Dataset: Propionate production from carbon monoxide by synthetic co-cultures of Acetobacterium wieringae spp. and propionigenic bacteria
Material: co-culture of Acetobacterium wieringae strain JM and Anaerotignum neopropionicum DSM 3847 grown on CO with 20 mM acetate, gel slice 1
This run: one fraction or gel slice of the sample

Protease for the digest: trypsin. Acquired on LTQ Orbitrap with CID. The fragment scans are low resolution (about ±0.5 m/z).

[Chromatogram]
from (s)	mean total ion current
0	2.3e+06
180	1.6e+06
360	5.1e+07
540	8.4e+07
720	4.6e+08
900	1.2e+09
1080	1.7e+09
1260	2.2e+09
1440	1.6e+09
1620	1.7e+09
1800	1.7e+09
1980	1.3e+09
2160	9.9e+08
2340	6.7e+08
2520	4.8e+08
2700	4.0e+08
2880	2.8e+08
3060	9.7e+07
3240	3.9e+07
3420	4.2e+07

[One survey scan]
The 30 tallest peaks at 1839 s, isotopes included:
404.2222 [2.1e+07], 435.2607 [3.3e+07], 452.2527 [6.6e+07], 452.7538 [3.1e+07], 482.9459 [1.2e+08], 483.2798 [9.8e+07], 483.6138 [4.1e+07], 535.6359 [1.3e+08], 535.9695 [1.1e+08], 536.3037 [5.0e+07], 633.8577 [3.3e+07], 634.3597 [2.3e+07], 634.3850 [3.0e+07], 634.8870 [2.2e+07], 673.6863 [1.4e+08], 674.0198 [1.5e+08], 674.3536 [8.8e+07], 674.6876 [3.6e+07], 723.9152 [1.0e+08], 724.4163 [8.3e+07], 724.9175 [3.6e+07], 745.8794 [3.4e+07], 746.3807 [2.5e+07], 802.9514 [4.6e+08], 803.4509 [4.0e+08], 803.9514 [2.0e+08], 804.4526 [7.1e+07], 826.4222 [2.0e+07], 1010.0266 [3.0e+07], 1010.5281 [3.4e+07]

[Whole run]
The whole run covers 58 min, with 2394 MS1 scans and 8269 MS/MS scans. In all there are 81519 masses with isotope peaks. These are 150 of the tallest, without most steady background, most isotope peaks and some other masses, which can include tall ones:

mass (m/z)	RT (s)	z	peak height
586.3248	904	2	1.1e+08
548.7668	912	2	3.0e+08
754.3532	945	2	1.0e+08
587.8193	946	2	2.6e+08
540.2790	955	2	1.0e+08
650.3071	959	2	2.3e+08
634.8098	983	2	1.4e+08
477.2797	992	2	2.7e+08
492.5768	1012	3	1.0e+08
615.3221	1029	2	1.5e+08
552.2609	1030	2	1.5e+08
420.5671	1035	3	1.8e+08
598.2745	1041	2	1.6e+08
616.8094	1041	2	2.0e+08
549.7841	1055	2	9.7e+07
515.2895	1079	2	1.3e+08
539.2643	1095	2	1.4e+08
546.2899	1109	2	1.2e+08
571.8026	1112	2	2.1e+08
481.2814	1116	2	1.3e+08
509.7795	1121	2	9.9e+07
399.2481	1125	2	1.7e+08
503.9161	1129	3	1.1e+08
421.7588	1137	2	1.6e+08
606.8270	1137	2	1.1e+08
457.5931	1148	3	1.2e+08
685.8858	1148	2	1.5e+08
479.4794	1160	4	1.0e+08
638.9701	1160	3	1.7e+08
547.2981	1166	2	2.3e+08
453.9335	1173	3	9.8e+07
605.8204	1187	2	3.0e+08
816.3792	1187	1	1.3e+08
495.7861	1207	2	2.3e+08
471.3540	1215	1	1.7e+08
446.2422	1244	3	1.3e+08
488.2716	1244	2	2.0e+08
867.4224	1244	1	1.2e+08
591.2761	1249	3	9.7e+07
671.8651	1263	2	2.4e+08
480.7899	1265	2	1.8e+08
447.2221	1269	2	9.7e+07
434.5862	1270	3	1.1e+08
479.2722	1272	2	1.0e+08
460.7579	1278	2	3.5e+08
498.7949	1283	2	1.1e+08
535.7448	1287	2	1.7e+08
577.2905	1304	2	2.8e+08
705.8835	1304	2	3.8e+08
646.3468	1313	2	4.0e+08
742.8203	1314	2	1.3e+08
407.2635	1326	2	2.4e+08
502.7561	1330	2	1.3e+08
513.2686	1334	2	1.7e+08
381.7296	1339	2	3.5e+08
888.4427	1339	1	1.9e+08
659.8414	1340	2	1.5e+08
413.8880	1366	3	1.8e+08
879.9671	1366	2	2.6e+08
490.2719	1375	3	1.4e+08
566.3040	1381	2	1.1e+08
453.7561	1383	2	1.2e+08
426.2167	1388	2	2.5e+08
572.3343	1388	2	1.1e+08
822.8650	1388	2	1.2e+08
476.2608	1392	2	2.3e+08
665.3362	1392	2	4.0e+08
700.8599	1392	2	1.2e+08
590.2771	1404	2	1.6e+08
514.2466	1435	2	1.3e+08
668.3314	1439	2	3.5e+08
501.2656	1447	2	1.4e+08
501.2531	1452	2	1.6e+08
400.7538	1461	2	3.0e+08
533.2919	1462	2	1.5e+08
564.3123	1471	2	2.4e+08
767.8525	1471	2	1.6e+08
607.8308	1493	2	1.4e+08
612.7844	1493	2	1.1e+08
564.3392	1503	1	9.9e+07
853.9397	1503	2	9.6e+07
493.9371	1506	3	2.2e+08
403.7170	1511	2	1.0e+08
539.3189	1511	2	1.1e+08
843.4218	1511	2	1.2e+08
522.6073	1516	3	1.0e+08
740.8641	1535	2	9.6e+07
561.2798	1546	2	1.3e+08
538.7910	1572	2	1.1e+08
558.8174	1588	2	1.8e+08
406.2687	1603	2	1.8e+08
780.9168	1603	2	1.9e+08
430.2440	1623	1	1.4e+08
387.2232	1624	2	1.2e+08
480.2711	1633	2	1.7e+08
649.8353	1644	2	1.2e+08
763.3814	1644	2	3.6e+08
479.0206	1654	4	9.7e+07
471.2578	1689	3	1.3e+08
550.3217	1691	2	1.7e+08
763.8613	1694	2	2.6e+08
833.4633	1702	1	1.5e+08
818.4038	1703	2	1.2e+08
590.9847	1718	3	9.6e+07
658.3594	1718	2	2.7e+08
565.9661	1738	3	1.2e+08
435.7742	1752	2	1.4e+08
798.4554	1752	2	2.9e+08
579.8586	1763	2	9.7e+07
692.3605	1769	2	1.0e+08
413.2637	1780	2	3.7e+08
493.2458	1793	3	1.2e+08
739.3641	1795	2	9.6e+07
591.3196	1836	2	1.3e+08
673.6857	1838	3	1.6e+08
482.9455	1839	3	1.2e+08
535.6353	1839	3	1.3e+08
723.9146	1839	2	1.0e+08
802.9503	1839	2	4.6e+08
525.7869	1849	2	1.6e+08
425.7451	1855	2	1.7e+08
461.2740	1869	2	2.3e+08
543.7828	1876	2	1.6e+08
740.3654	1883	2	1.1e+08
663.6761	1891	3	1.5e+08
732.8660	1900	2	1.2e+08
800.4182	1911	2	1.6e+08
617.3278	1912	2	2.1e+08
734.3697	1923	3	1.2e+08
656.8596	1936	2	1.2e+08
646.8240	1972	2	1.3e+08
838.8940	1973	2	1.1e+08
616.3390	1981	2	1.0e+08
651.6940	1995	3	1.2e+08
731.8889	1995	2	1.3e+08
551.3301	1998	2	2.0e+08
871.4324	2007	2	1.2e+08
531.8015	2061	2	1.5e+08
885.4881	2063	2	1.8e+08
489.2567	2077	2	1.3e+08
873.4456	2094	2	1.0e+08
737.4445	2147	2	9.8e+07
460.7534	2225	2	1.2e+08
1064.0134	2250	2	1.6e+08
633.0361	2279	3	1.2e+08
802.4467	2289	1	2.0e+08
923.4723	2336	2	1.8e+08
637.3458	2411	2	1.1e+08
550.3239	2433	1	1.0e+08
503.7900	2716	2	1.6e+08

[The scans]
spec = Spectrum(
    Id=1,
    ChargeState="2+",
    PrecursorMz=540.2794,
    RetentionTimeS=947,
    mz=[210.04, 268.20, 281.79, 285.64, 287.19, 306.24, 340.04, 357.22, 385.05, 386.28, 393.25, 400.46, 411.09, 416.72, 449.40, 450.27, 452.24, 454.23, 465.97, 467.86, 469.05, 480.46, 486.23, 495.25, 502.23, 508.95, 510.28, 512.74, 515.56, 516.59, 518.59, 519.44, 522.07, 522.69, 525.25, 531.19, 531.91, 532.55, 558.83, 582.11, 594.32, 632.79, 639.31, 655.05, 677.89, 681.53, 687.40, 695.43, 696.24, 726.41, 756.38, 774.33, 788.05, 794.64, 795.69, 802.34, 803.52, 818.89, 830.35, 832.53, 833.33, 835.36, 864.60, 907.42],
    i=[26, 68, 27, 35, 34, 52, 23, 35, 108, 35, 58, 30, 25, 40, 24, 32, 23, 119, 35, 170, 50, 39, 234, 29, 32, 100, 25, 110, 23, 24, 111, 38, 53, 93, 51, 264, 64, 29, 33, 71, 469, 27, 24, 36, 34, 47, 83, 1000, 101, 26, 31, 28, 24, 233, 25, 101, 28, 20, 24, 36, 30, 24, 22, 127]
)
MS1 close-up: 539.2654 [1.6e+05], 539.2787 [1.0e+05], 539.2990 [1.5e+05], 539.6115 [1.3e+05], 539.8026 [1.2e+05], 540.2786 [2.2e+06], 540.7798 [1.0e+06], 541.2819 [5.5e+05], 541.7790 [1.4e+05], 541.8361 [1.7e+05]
Peak labels:
268.20 b(3)-H2O
306.24 y(2)
357.22 a(4)
385.05 b(4)
393.25 y(3)
454.23 y(9)(2+)
480.46 y(4)
486.23 b(5)
531.19 precursor-H2O(2+)
594.32 y(6)
687.40 b(8)
695.43 y(7)
696.24 y(7) iso1
756.38 b(9)-H2O
774.33 b(9)
794.64 y(8)
795.69 y(8) iso1
907.42 y(9)
Peptide call: ATLVTGGSSMR, 99%

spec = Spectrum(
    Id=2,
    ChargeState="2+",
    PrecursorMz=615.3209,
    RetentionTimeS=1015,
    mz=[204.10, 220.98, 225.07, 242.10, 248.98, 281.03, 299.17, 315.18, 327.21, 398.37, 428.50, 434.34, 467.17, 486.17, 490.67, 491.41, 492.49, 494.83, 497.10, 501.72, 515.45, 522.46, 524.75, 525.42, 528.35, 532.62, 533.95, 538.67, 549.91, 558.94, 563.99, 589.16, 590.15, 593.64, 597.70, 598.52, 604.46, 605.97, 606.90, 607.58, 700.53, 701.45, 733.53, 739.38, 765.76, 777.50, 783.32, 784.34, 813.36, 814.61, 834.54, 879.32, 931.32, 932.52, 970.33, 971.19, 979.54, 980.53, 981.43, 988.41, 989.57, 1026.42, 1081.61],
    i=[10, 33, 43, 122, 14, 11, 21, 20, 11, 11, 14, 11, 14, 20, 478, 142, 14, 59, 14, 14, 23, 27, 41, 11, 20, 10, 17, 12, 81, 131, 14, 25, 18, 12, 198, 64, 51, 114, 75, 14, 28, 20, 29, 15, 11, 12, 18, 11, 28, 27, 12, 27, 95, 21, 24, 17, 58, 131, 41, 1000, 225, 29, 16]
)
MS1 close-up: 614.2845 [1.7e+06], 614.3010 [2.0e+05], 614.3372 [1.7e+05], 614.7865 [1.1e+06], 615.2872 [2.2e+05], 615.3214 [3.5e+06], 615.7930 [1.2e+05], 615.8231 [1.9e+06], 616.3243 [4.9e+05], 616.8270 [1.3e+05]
Peak labels:
225.07 b(2)-NH3
242.10 b(2)
299.17 b(3)
491.41 y(5)
492.49 y(5) iso1
494.83 y(10)(2+)
549.91 y(11)-H2O(2+)
558.94 y(11)(2+)
604.46 y(6)
879.32 b(9)-H2O
931.32 y(9)
970.33 y(10)-H2O
971.19 y(10)-H2O iso1
988.41 y(10)
989.57 y(10) iso1
1026.42 b(10)
Peptide call: IQGPTELGTEGK, 99%

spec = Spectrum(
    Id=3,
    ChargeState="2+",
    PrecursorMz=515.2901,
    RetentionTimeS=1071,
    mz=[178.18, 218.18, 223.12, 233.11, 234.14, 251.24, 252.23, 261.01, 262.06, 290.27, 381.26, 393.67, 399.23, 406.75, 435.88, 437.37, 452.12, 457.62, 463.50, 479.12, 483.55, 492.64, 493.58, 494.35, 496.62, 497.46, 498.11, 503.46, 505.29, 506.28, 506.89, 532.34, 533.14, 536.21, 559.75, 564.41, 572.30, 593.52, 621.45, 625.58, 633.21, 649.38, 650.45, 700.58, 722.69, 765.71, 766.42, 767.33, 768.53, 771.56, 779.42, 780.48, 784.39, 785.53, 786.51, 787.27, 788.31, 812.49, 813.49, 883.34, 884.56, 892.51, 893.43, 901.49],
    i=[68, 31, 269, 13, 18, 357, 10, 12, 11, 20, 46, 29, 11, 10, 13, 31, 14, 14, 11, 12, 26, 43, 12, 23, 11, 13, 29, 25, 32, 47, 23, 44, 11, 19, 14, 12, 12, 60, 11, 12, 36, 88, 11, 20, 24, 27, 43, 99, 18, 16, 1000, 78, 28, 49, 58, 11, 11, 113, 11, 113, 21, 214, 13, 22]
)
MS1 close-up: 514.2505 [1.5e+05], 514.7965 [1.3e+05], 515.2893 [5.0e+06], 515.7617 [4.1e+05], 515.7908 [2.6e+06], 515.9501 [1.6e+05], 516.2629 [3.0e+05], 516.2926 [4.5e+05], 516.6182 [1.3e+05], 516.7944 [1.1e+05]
Peak labels:
218.18 y(2)
223.12 a(2)
251.24 b(2)
290.27 b(3)-H2O
381.26 y(3)
437.37 b(4)
494.35 y(4)
506.28 precursor-H2O(2+)
593.52 y(5)
649.38 b(6)
650.45 b(6) iso1
779.42 y(7)
780.48 y(7) iso1
812.49 b(7)
813.49 b(7) iso1
883.34 b(8)
892.51 y(8)
893.43 y(8) iso1
Peptide call: HIGEVLYAK, 99%

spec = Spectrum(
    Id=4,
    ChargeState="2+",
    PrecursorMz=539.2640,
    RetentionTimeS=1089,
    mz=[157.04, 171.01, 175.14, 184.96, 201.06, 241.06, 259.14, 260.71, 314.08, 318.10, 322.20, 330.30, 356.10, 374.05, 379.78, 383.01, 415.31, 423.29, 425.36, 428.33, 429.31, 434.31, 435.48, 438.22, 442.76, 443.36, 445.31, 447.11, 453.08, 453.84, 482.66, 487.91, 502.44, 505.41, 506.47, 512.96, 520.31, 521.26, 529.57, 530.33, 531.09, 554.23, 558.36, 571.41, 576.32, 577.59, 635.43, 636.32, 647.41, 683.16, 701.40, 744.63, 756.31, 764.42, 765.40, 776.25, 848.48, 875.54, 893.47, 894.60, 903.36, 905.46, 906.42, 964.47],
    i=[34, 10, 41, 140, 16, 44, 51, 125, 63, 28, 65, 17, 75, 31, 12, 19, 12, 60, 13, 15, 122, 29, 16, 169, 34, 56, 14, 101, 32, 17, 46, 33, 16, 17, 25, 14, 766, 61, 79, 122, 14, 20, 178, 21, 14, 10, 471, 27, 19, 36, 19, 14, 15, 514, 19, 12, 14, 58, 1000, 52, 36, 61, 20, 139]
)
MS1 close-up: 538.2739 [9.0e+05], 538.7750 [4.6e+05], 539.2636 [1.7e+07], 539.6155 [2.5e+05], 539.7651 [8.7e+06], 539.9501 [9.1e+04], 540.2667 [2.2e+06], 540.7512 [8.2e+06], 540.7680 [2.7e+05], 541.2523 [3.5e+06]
Peak labels:
175.14 y(1)
260.71 y(4)(2+)
314.08 b(3)
322.20 y(2)
423.29 y(3)
438.22 y(7)-H2O(2+)
443.36 b(4)
447.11 y(7)(2+)
520.31 y(4)
521.26 y(4) iso1
558.36 b(5)
635.43 y(5)
636.32 y(5) iso1
764.42 y(6)
765.40 y(6) iso1
893.47 y(7)
894.60 y(7) iso1
903.36 b(8)
964.47 y(8)
Peptide call: LAEEDPTFR, 99%

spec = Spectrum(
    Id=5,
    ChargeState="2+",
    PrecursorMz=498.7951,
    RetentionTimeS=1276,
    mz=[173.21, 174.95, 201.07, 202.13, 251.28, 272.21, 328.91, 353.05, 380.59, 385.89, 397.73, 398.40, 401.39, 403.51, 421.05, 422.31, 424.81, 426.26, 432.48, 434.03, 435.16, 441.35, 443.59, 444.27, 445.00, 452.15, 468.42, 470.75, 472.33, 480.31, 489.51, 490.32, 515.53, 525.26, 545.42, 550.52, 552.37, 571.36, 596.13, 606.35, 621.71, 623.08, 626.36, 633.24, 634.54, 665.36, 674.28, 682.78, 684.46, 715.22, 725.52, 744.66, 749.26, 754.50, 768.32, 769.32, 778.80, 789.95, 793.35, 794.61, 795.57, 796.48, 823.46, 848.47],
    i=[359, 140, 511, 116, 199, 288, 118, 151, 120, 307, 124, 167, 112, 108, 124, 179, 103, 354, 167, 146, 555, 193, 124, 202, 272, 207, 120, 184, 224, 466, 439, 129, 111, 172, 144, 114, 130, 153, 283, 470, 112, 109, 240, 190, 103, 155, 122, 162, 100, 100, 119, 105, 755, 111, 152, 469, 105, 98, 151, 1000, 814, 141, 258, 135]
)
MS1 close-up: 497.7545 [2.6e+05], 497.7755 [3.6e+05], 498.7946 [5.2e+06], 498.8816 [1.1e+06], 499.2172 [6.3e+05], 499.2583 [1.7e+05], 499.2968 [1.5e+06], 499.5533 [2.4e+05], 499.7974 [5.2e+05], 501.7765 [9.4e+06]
Peak labels:
174.95 y(1)
272.21 y(2)
401.39 y(3)
426.26 b(5)
435.16 y(8)(2+)
472.33 y(4)
489.51 precursor-H2O(2+)
525.26 b(6)
571.36 y(5)
684.46 y(6)
725.52 b(8)
Peptide call: GAALIVAEPR, 99%

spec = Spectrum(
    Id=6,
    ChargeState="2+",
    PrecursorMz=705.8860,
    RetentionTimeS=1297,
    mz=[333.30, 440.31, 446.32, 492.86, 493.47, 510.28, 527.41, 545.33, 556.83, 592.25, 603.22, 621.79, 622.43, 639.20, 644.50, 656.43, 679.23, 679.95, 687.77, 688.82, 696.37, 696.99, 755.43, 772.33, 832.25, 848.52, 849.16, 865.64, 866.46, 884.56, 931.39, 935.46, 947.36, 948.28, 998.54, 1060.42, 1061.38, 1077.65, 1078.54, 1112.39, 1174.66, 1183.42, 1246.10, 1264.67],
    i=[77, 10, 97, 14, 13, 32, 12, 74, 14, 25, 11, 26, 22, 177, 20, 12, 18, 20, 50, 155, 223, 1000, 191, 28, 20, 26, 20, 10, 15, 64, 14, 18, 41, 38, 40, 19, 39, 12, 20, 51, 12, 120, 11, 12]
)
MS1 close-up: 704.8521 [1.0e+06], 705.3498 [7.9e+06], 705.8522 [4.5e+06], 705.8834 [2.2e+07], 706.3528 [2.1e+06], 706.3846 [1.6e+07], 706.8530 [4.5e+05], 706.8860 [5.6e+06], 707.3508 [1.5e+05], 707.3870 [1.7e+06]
Peak labels:
333.30 y(3)
446.32 y(4)
510.28 b(5)-NH3
545.33 y(5)
592.25 y(11)(2+)
639.20 b(6)-NH3
696.99 precursor-H2O(2+)
755.43 y(7)
848.52 b(8)-H2O
884.56 y(8)
947.36 b(9)-H2O
998.54 y(9)
1061.38 b(10)-NH3
1112.39 y(10)
1183.42 y(11)
Peptide call: QVANNEPIVLGEK, 99%

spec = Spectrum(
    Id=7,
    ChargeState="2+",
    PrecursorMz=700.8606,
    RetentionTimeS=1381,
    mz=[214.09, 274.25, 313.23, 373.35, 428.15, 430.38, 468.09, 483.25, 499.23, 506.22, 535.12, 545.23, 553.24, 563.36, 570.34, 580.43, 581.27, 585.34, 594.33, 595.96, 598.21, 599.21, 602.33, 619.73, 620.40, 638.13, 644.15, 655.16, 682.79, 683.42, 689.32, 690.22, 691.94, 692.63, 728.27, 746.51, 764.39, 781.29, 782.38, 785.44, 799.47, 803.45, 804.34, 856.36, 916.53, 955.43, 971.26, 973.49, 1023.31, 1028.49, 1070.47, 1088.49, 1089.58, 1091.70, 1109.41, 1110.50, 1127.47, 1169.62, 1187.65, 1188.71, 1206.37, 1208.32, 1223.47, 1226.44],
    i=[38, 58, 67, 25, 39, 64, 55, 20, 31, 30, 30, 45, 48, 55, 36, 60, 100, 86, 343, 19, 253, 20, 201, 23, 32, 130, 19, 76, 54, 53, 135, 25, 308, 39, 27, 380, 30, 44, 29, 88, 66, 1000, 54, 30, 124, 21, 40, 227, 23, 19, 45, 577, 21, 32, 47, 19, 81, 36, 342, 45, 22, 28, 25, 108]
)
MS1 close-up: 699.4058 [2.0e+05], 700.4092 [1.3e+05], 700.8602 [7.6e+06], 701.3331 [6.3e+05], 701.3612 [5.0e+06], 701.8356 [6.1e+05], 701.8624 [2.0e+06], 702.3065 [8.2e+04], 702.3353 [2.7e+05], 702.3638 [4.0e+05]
Peak labels:
214.09 b(2)
274.25 y(2)
313.23 b(3)
373.35 y(3)
428.15 b(4)
430.38 y(4)
468.09 b(5)-NH3
545.23 y(5)
570.34 a(6)
580.43 b(6)-H2O
581.27 b(6)-NH3
585.34 y(6)-NH3 or y(13)-H2O(2+)
594.33 y(13)(2+)
598.21 b(6)
599.21 b(6) iso1
602.33 y(6)
655.16 b(7)
689.32 y(7)
690.22 y(7) iso1
691.94 precursor-H2O(2+)
746.51 y(8)
781.29 b(9)-H2O
785.44 y(9)-H2O
799.47 b(9)
803.45 y(9)
804.34 y(9) iso1
856.36 b(10)
916.53 y(10)
955.43 y(11)-H2O
973.49 y(11)
1028.49 b(12)
1070.47 y(12)-H2O
1088.49 y(12)
1089.58 y(12) iso1
1109.41 b(13)-H2O
1127.47 b(13)
1169.62 y(13)-H2O
1187.65 y(13)
1188.71 y(13) iso1
1226.44 b(14)
Peptide call: NVVDGLGGSGDGVVR, 99%

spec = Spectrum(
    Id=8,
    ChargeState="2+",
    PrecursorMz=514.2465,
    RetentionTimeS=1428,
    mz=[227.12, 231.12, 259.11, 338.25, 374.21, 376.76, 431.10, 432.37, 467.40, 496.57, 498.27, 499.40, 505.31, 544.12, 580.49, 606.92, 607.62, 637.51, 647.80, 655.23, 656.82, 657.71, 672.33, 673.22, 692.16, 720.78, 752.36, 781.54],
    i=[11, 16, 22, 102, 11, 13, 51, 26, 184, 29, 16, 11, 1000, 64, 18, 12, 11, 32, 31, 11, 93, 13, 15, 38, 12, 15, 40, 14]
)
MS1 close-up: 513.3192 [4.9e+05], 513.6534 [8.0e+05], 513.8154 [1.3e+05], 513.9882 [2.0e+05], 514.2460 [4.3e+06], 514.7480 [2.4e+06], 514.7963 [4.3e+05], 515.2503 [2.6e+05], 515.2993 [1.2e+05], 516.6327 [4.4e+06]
Peak labels:
259.11 b(2)-NH3
338.25 y(2)
467.40 y(3)
505.31 precursor-H2O(2+)
637.51 y(5)
752.36 y(6)
Peptide call: QFDGLEYR, 99%

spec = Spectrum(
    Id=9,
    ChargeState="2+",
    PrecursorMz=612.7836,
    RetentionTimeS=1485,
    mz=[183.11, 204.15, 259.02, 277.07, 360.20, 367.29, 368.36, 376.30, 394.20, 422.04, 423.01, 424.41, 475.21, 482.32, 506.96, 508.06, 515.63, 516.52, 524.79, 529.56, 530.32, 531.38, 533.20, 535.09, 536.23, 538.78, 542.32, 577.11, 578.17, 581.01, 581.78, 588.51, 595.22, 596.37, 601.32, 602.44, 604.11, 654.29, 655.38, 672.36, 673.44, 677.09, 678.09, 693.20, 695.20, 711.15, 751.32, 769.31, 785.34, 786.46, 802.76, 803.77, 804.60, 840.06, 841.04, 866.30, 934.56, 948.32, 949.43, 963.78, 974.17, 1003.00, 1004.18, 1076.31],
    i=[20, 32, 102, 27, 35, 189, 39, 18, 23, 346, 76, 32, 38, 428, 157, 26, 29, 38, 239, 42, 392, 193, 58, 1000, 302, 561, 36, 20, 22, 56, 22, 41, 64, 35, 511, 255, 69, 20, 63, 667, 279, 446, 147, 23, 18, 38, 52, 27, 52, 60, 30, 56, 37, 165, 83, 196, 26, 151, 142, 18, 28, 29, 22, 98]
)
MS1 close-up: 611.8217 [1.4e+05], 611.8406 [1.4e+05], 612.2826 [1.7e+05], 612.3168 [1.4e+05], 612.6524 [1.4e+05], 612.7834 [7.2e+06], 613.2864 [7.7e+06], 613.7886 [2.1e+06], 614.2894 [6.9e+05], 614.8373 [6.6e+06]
Peak labels:
204.15 y(2)
259.02 b(2)-H2O
277.07 b(2)
367.29 y(3)
368.36 y(3) iso1
530.32 y(4)
601.32 y(5)
602.44 y(5) iso1
654.29 y(6)-H2O
655.38 y(6)-NH3
672.36 y(6)
673.44 y(6) iso1
785.34 y(7)
948.32 y(8)
Peptide call: EM[+15.9949]YLAAYYGK, 99%

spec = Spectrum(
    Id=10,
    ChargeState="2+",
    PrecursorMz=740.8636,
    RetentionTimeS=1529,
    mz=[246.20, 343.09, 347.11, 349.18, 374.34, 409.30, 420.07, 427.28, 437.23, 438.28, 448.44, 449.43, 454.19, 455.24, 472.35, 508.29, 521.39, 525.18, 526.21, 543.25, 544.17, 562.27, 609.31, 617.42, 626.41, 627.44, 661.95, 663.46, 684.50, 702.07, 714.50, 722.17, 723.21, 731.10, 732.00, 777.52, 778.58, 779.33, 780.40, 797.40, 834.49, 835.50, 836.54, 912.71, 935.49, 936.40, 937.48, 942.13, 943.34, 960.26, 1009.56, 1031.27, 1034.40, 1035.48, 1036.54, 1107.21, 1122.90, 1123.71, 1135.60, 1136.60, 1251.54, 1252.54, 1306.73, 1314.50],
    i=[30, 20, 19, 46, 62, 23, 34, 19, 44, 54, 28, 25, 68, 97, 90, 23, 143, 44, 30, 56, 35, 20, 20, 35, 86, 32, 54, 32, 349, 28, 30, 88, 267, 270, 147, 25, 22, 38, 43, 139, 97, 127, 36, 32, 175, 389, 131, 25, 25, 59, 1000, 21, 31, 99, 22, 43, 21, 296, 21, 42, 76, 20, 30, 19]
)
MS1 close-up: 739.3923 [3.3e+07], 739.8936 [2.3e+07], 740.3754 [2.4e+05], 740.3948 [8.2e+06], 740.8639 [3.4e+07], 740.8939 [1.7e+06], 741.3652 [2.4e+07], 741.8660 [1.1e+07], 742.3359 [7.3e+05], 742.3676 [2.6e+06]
Peak labels:
246.20 y(2)
374.34 y(3)
454.19 b(5)-H2O
455.24 b(5)-NH3
472.35 b(5)
521.39 y(4)
626.41 y(10)(2+)
661.95 y(11)(2+)
684.50 y(5)
797.40 b(8) or y(6)
912.71 y(7)
1009.56 y(8)
1123.71 y(9)
1306.73 b(12)
Peptide call: GTAQNPDIYFQAR, 99%

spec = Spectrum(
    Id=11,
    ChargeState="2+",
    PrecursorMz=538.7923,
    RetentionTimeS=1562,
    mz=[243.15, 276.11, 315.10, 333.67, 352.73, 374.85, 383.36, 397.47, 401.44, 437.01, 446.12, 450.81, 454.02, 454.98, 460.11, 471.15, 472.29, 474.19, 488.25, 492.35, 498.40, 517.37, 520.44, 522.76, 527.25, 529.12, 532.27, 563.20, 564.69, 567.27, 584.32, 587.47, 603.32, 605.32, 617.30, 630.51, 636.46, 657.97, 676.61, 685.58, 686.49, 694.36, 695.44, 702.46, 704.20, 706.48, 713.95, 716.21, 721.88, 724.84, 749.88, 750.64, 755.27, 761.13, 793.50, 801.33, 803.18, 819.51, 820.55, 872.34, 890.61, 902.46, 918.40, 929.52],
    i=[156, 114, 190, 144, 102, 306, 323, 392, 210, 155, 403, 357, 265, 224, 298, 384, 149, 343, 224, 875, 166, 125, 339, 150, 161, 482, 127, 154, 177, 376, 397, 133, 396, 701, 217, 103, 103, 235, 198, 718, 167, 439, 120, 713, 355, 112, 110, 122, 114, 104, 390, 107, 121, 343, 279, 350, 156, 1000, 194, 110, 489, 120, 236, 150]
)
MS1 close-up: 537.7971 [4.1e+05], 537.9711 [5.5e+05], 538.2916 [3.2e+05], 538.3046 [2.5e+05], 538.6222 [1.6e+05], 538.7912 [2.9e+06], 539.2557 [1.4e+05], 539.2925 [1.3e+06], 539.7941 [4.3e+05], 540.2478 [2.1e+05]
Peak labels:
276.11 b(3)
401.44 y(7)(2+)
474.19 b(5)
527.25 b(6)-H2O
532.27 y(4)
603.32 y(5)
702.46 y(6)
801.33 y(7)
803.18 b(8)
872.34 y(8)
902.46 b(9)
Peptide call: GFAVVAEEVR, 99%

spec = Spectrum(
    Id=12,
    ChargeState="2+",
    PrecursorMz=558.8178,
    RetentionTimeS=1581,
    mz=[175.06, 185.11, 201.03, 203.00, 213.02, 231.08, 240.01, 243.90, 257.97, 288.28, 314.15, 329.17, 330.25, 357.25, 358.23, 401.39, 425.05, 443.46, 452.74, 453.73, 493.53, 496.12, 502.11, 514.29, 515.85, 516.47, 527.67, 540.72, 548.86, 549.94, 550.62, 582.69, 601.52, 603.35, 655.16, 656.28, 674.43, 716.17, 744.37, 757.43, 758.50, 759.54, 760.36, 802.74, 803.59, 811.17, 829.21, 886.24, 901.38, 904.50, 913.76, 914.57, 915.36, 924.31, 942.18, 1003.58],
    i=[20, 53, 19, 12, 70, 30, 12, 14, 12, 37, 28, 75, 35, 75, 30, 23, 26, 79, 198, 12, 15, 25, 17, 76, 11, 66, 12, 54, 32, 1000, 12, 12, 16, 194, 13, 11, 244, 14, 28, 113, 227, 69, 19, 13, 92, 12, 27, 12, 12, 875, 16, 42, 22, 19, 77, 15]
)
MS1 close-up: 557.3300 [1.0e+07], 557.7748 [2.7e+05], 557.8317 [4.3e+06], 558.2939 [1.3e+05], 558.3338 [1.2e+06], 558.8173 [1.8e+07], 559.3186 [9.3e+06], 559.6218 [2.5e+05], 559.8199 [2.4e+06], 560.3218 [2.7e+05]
Peak labels:
175.06 y(1)
185.11 a(2)
213.02 b(2)
288.28 y(2)
314.15 b(3)
401.39 y(3)
443.46 b(4)
452.74 y(8)(2+)
514.29 b(5)
516.47 y(4)
549.94 precursor-H2O(2+)
603.35 y(5)
674.43 y(6)
803.59 y(7)
904.50 y(8)
914.57 a(9)
Peptide call: LVTEASDILR, 99%

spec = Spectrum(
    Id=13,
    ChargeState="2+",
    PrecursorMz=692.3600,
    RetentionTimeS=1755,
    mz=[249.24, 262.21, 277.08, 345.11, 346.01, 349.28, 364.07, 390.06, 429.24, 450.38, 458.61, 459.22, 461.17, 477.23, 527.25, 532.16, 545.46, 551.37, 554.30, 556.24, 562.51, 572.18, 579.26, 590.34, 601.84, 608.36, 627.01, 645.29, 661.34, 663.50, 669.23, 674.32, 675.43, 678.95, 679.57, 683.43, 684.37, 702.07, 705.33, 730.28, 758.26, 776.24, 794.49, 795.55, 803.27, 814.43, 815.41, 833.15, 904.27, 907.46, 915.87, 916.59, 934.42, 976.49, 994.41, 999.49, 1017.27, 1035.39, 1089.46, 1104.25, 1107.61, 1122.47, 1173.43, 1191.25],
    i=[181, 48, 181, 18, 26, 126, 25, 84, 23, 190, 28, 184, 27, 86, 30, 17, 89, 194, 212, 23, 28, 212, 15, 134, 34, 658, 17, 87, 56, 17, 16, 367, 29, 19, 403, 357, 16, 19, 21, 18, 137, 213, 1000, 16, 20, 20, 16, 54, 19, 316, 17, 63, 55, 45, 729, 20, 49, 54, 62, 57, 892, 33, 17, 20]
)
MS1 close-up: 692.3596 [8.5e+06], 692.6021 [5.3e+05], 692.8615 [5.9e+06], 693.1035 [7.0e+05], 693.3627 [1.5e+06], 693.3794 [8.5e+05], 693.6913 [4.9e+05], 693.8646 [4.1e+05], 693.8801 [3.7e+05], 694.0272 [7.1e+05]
Peak labels:
249.24 a(2)
262.21 y(2)
277.08 b(2)
349.28 y(3)
390.06 b(3)
450.38 y(4)
459.22 b(4)-H2O
477.23 b(4)
545.46 y(11)-H2O(2+)
551.37 y(5)
554.30 y(11)(2+)
562.51 a(5)
572.18 b(5)-H2O
590.34 b(5)
608.36 y(6)
661.34 y(7)-H2O
679.57 y(7)
683.43 precursor-H2O(2+)
705.33 b(6)
758.26 b(7)-H2O
776.24 b(7) or y(8)-H2O
794.49 y(8)
795.55 y(8) iso1
907.46 y(9)
916.59 b(9)-H2O
934.42 b(9)
976.49 y(10)-H2O
994.41 y(10)
1035.39 b(10)
1089.46 y(11)-H2O
1107.61 y(11)
1122.47 b(11)
Peptide call: YILSLDAGTTSSR, 99%

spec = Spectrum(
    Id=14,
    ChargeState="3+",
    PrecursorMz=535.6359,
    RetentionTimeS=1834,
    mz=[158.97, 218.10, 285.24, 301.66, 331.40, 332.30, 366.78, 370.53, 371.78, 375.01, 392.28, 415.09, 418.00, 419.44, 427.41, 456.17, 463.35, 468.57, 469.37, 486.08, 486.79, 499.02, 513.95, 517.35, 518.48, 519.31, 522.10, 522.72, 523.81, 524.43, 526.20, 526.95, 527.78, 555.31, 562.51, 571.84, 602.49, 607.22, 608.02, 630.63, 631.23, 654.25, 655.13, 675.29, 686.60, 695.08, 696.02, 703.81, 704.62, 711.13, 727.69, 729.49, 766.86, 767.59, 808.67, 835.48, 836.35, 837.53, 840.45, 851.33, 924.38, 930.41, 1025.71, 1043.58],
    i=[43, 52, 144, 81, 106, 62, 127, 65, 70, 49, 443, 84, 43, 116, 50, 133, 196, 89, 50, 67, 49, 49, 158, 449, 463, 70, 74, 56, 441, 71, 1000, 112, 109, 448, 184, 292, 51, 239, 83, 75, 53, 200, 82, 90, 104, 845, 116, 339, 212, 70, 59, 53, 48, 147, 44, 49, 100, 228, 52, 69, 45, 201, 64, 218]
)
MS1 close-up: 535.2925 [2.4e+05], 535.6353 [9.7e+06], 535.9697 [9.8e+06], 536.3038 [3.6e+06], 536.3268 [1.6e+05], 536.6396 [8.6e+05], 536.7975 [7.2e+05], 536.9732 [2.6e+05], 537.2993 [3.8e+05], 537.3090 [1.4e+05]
Peak labels:
392.28 y(4)
463.35 y(5)
562.51 y(6)
571.84 b(11)(2+)
607.22 b(12)(2+)
654.25 y(13)(2+)
675.29 y(7)
695.08 y(14)-H2O(2+)
703.81 y(14)(2+)
767.59 b(8)
930.41 b(9)
1025.71 b(10)-H2O
1043.58 b(10)
Peptide call: VVVPVGESYLVAGSTK, 99%

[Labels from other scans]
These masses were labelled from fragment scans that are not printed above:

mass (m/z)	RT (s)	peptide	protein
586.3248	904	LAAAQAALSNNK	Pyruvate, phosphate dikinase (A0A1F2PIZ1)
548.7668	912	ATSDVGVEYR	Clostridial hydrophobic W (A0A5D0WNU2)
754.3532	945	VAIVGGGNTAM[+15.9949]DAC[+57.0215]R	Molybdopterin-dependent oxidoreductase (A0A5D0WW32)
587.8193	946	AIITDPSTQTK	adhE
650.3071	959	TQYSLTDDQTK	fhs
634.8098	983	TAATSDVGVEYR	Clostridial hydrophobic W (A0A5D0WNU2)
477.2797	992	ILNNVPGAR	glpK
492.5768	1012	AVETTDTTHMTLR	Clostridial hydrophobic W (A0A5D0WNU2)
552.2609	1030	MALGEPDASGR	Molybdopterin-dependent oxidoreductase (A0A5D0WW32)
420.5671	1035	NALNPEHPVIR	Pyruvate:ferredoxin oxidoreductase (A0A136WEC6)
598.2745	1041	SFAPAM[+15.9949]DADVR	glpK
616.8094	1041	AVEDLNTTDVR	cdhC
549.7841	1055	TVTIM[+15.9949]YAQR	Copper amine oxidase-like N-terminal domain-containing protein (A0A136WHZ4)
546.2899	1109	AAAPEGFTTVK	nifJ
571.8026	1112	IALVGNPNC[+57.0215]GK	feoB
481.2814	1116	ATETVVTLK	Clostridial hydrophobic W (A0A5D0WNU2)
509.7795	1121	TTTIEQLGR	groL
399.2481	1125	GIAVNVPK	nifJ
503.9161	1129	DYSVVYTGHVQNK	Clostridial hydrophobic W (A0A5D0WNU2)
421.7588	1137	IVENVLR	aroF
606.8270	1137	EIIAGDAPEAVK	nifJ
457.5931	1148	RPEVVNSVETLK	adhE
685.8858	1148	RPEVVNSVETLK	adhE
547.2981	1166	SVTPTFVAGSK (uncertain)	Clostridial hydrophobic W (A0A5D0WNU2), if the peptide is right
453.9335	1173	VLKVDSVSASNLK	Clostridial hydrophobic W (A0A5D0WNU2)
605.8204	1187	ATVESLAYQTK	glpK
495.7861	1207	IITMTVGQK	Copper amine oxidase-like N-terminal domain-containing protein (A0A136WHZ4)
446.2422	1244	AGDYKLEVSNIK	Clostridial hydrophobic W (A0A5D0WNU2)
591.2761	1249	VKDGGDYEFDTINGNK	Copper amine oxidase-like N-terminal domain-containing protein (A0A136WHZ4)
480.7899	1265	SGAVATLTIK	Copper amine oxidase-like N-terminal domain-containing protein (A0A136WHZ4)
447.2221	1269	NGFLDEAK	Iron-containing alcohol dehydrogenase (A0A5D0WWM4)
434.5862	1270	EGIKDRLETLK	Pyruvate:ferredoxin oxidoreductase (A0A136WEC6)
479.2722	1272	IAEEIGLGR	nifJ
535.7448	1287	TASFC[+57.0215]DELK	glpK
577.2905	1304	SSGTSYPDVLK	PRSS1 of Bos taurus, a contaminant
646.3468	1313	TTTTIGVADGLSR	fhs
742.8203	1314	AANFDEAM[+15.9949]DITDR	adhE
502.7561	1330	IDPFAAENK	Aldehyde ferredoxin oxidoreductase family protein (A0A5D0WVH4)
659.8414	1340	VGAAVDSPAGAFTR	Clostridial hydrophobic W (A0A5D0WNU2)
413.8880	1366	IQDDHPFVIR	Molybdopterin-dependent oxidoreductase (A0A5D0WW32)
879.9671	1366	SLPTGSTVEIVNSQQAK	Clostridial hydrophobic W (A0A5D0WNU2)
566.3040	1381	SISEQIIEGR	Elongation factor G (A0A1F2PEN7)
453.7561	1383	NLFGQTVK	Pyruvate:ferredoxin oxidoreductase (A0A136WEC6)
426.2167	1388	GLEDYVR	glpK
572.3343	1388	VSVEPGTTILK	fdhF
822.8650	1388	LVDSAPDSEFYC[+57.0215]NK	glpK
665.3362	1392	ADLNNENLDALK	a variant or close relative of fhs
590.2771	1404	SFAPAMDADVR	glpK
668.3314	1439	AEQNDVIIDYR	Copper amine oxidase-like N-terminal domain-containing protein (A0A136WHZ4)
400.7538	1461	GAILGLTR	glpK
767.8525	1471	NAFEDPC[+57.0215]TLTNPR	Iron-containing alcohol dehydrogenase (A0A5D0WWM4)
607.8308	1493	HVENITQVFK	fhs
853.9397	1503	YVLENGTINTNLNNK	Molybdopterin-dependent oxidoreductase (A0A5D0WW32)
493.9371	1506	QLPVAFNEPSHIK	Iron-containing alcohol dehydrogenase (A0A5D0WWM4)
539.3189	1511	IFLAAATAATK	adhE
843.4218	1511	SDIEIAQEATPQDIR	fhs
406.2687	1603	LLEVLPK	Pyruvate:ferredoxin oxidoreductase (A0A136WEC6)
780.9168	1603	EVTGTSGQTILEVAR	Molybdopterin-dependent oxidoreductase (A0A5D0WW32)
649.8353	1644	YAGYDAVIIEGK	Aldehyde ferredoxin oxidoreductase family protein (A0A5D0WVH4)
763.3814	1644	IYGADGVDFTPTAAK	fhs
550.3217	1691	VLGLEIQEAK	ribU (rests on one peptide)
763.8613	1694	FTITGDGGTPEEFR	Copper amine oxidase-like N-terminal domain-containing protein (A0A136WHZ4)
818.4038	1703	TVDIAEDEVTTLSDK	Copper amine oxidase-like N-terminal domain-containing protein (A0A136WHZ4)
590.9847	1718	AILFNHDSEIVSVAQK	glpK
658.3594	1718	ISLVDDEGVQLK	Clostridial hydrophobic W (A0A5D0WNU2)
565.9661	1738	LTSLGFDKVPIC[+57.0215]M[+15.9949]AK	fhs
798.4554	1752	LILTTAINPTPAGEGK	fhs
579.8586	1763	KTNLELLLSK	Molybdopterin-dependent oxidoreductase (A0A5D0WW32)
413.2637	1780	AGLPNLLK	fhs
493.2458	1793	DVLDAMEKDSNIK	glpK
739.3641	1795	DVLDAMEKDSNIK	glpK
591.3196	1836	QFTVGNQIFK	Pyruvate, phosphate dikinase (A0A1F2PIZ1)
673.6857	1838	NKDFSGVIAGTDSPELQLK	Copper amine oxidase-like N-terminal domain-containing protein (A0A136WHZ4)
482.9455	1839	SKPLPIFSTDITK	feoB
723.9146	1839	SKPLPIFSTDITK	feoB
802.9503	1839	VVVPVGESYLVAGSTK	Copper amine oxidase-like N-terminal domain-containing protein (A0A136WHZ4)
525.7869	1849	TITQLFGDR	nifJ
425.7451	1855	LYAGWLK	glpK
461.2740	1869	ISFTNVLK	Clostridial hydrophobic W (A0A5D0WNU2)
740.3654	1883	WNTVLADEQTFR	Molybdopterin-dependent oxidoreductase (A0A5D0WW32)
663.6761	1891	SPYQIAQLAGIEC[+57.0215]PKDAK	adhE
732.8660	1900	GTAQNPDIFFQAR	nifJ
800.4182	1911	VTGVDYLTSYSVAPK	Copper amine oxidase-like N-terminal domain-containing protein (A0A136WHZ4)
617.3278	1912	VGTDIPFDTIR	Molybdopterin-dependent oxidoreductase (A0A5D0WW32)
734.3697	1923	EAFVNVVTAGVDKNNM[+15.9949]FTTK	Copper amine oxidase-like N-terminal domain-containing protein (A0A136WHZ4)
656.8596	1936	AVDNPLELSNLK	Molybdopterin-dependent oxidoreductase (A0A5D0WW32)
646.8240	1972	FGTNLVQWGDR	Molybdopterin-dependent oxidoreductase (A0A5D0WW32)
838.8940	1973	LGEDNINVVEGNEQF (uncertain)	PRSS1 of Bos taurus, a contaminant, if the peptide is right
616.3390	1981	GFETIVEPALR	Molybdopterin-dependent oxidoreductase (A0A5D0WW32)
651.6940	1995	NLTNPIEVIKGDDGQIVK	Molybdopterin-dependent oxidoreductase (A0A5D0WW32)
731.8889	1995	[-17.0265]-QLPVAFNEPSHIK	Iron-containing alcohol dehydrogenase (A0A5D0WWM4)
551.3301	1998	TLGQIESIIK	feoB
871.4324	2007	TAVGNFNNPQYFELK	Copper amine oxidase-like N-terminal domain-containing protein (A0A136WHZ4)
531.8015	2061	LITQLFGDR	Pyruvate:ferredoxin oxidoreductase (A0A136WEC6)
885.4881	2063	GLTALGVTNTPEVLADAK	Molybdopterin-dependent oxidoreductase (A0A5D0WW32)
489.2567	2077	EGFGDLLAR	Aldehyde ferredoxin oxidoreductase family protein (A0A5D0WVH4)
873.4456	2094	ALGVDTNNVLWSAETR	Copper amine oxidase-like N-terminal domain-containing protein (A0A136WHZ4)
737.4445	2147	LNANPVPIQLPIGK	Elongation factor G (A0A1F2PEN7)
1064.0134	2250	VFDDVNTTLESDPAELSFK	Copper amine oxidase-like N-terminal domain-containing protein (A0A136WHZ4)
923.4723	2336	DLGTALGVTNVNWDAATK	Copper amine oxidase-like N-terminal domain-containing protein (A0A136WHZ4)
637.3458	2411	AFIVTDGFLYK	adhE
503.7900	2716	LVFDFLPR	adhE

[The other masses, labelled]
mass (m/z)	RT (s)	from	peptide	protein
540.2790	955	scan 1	ATLVTGGSSMR	Iron-containing alcohol dehydrogenase (A0A5D0WWM4)
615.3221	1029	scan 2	IQGPTELGTEGK	Clostridial hydrophobic W (A0A5D0WNU2)
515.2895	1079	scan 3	HIGEVLYAK	cdhC
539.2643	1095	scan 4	LAEEDPTFR	Elongation factor G (A0A1F2PEN7)
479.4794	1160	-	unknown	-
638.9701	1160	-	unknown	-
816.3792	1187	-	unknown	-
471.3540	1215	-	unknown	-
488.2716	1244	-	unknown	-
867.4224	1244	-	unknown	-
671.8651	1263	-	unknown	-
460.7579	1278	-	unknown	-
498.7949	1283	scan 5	GAALIVAEPR	fdhF
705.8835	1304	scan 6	QVANNEPIVLGEK	Molybdopterin-dependent oxidoreductase (A0A5D0WW32)
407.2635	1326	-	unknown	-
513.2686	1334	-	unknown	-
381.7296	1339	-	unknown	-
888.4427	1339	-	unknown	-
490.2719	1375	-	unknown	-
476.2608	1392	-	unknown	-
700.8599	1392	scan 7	NVVDGLGGSGDGVVR	fhs
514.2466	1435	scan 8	QFDGLEYR	nifJ
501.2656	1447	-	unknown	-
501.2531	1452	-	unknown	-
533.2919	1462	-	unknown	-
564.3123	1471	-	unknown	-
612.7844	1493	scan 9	EM[+15.9949]YLAAYYGK	adhE
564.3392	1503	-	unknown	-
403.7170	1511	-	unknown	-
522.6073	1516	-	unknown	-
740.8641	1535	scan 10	GTAQNPDIYFQAR	Pyruvate:ferredoxin oxidoreductase (A0A136WEC6)
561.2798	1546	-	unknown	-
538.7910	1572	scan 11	GFAVVAEEVR	HAMP domain-containing protein (A0A5D0WIE9)
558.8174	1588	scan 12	LVTEASDILR	Aldehyde ferredoxin oxidoreductase family protein (A0A5D0WVH4)
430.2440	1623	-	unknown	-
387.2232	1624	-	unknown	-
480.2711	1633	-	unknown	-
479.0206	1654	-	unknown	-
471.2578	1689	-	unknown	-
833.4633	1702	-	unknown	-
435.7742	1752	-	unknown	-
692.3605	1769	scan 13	YILSLDAGTTSSR	glpK
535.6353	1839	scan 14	VVVPVGESYLVAGSTK	Copper amine oxidase-like N-terminal domain-containing protein (A0A136WHZ4)
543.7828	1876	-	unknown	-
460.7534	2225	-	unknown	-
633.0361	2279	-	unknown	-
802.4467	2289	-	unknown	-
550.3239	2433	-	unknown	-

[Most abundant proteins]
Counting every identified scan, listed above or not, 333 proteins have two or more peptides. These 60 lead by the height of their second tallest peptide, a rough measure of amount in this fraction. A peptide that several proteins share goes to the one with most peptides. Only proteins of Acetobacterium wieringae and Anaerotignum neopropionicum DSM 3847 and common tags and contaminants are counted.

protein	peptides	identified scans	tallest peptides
Formate--tetrahydrofolate ligase (fhs, A0ABY6HCB1)	55	82	4.0e+08 4.0e+08 3.7e+08
Copper amine oxidase-like N-terminal domain-containing protein (CLNEO_01590, A0A136WHZ4, Anaerotignum neopropionicum)	59	105	4.6e+08 3.5e+08 2.6e+08
Glycerol kinase (glpK, A0A5D0WH57)	35	58	3.0e+08 3.0e+08 2.7e+08
Clostridial hydrophobic W (FXB42_07820, A0A5D0WNU2)	88	139	3.0e+08 2.7e+08 2.6e+08
Molybdopterin-dependent oxidoreductase (FXB42_01835, A0A5D0WW32)	103	173	3.8e+08 2.1e+08 1.9e+08
Ferrous iron transport protein B (feoB, A0ABY6HAG4)	32	44	2.1e+08 2.0e+08 1.2e+08
Pyruvate:ferredoxin oxidoreductase (nifJ_3, A0A136WEC6, Anaerotignum neopropionicum)	83	117	1.8e+08 1.8e+08 1.5e+08
Aldehyde-alcohol dehydrogenase (adhE, A0A136WFY6, Anaerotignum neopropionicum)	81	122	2.6e+08 1.6e+08 1.5e+08
Pyruvate:ferredoxin oxidoreductase (nifJ, A0A1F2PLS7)	69	91	1.7e+08 1.6e+08 1.3e+08
Iron-containing alcohol dehydrogenase (FXB42_01820, A0A5D0WWM4)	36	58	2.2e+08 1.6e+08 1.0e+08
CO-methylating acetyl-CoA synthase (cdhC, A0A5D0WUM4)	45	74	2.0e+08 1.3e+08 9.3e+07
Aldehyde ferredoxin oxidoreductase family protein (FXB42_01365, A0A5D0WVH4)	37	57	1.8e+08 1.3e+08 1.3e+08
Pyruvate, phosphate dikinase (ppdK_1, A0A1F2PIZ1)	57	89	1.3e+08 1.1e+08 6.2e+07
Formate dehydrogenase subunit alpha (fdhF, A0A1F2PKE7)	48	67	1.1e+08 1.1e+08 6.3e+07
Elongation factor G (fusA_2, A0A1F2PEN7)	41	58	1.4e+08 1.1e+08 9.8e+07
Serine protease 1 (PRSS1, P00760, Bos taurus), a common contaminant	11	17	2.8e+08 1.1e+08 5.4e+07
HAMP domain-containing protein (FXB42_13780, A0A5D0WIE9)	36	47	1.1e+08 8.9e+07 4.9e+07
Elongation factor G (fusA, A0A5D0WND1)	37	65	9.2e+07 7.8e+07 7.3e+07
Glutamine synthetase type III (FXB42_03820, A0A5D0WUB8)	35	44	8.1e+07 7.2e+07 6.9e+07
Chaperonin GroEL (groL, A0A1F2PEH1)	29	41	9.9e+07 7.1e+07 5.9e+07
3-deoxy-7-phosphoheptulonate synthase (aroF, A0A1F2PIE3)	21	32	1.6e+08 6.9e+07 6.1e+07
Chaperone protein DnaK (dnaK, A0A5D0WN69)	30	42	8.5e+07 6.8e+07 5.0e+07
Bifunctional protein FolD (folD, A0A1F2PEK7)	19	27	9.1e+07 6.7e+07 3.3e+07
ATP synthase subunit beta (atpD_2, A0A1F2PFQ4)	13	19	7.3e+07 6.7e+07 3.5e+07
CO-methylating acetyl-CoA synthase (ACWI_29210, A0A1F2PET3)	27	35	8.1e+07 6.2e+07 5.5e+07
Elongation factor Tu (tufA_2, A0A1F2PCN9)	19	21	6.0e+07 5.5e+07 3.9e+07
Carbon monoxide dehydrogenase (cooS, A0A5D0WUD3)	22	30	5.5e+07 5.0e+07 2.6e+07
Propanediol dehydratase large subunit (pduC, A0A1F2PG46)	17	32	5.2e+07 4.8e+07 3.5e+07
DNA-directed RNA polymerase subunit beta' (rpoC, A0A5D0WIR9)	42	51	6.5e+07 4.6e+07 3.6e+07
DNA-directed RNA polymerase subunit beta (rpoB, A0A1F2PEM3)	39	50	3.9e+07 3.7e+07 3.4e+07
Acetate kinase (ackA, A0A5D0WVR3)	16	25	4.0e+07 3.7e+07 1.9e+07
Pyridine nucleotide-disulfide oxidoreductase (FXB42_05925, A0A5D0WR22)	23	29	4.0e+07 3.6e+07 2.3e+07
Ig domain-containing protein (FXB42_07885, A0A5D0WN88)	47	58	4.0e+07 3.5e+07 3.0e+07
Putative K(+)-stimulated pyrophosphate-energized sodium pump (hppA1, A0A1F2PK12)	10	12	4.6e+07 3.4e+07 2.2e+07
NADH-quinone oxidoreductase subunit NuoF (FXB42_01830, A0A5D0WX77)	28	38	4.3e+07 3.3e+07 3.1e+07
HAMP domain-containing protein (FXB42_10060, A0A5D0WLL8)	20	31	5.4e+07 3.3e+07 1.1e+07
Glutamate synthase large subunit (gltB, A0A5D0WR39)	44	56	4.6e+07 3.2e+07 2.6e+07
NADP-reducing hydrogenase subunit HndC (hndD, A0A1F2PKU0)	22	28	4.0e+07 3.0e+07 2.5e+07
Acyl-CoA dehydrogenase (acdA_1, A0A136WBL6, Anaerotignum neopropionicum)	14	22	3.8e+07 3.0e+07 2.5e+07
Chaperone protein HtpG (htpG, A0A1F2PP15)	27	37	5.6e+07 2.9e+07 2.7e+07
Alanine--tRNA ligase (alaS, A0A5D0WUJ6)	31	35	3.5e+07 2.9e+07 2.6e+07
ATP synthase subunit alpha (atpA_2, A0A1F2PFK5)	11	12	4.8e+07 2.7e+07 2.4e+07
Pyruvate, phosphate dikinase (ppdK, A0A136WJ78, Anaerotignum neopropionicum)	24	36	3.1e+07 2.6e+07 2.3e+07
Carbamoyl phosphate synthase large chain (carB, A0A5D0WUA9)	26	33	3.7e+07 2.5e+07 2.0e+07
Ferrous iron transport protein B (feoB_2, A0A1F2PGX5)	7	8	2.8e+07 2.5e+07 1.3e+07
Lon protease (lon1_2, A0A1F2PIH4)	18	19	3.0e+07 2.4e+07 2.4e+07
Polyribonucleotide nucleotidyltransferase (pnp, A0A1F2PEK1)	16	17	2.8e+07 2.4e+07 2.0e+07
Carbon monoxide dehydrogenase (cooS1_1, A0A1F2PE74)	12	16	2.7e+07 2.4e+07 1.6e+07
NADH-quinone oxidoreductase subunit NuoF (hndC_1, A0A1F2PMM4)	23	32	6.6e+07 2.3e+07 2.1e+07
Pyruvate carboxylase (FXB42_08135, A0A5D0WNG0)	27	29	2.5e+07 2.3e+07 2.2e+07
Acetyl-CoA decarbonylase/synthase complex subunit gamma (FXB42_03305, A0A5D0WUF0)	12	15	4.3e+07 2.3e+07 1.8e+07
Chemotaxis protein CheW (FXB42_01900, A0A5D0WWM1)	16	22	3.1e+07 2.2e+07 1.8e+07
Methyl-accepting chemotaxis protein (FXB42_02105, A0A5D0WXC3)	14	18	2.7e+07 2.2e+07 1.9e+07
Chemotaxis protein CheA (FXB42_08955, A0A5D0WPC7)	20	28	2.4e+07 2.1e+07 2.0e+07
Elongation factor G (fusA_1, A0A136WF04, Anaerotignum neopropionicum)	21	27	3.1e+07 2.1e+07 2.1e+07
Electron transfer flavoprotein small subunit (acrB_2, A0A136WBL4, Anaerotignum neopropionicum)	17	24	2.3e+07 2.1e+07 2.0e+07
Hydroxylamine reductase (hcp, A0A5D0WW18)	15	17	3.5e+07 2.1e+07 1.5e+07
Uncharacterized protein (FXB42_07385, A0A5D0WN17)	11	13	2.2e+07 2.1e+07 1.9e+07
Twitching motility protein PilT (FXB42_14000, A0A5D0WIJ7)	4	5	2.4e+07 2.1e+07 1.0e+07
Propanediol utilization microcompartment protein PduB (pduB, A0A1F2PF52)	4	4	2.7e+07 2.1e+07 2.0e+07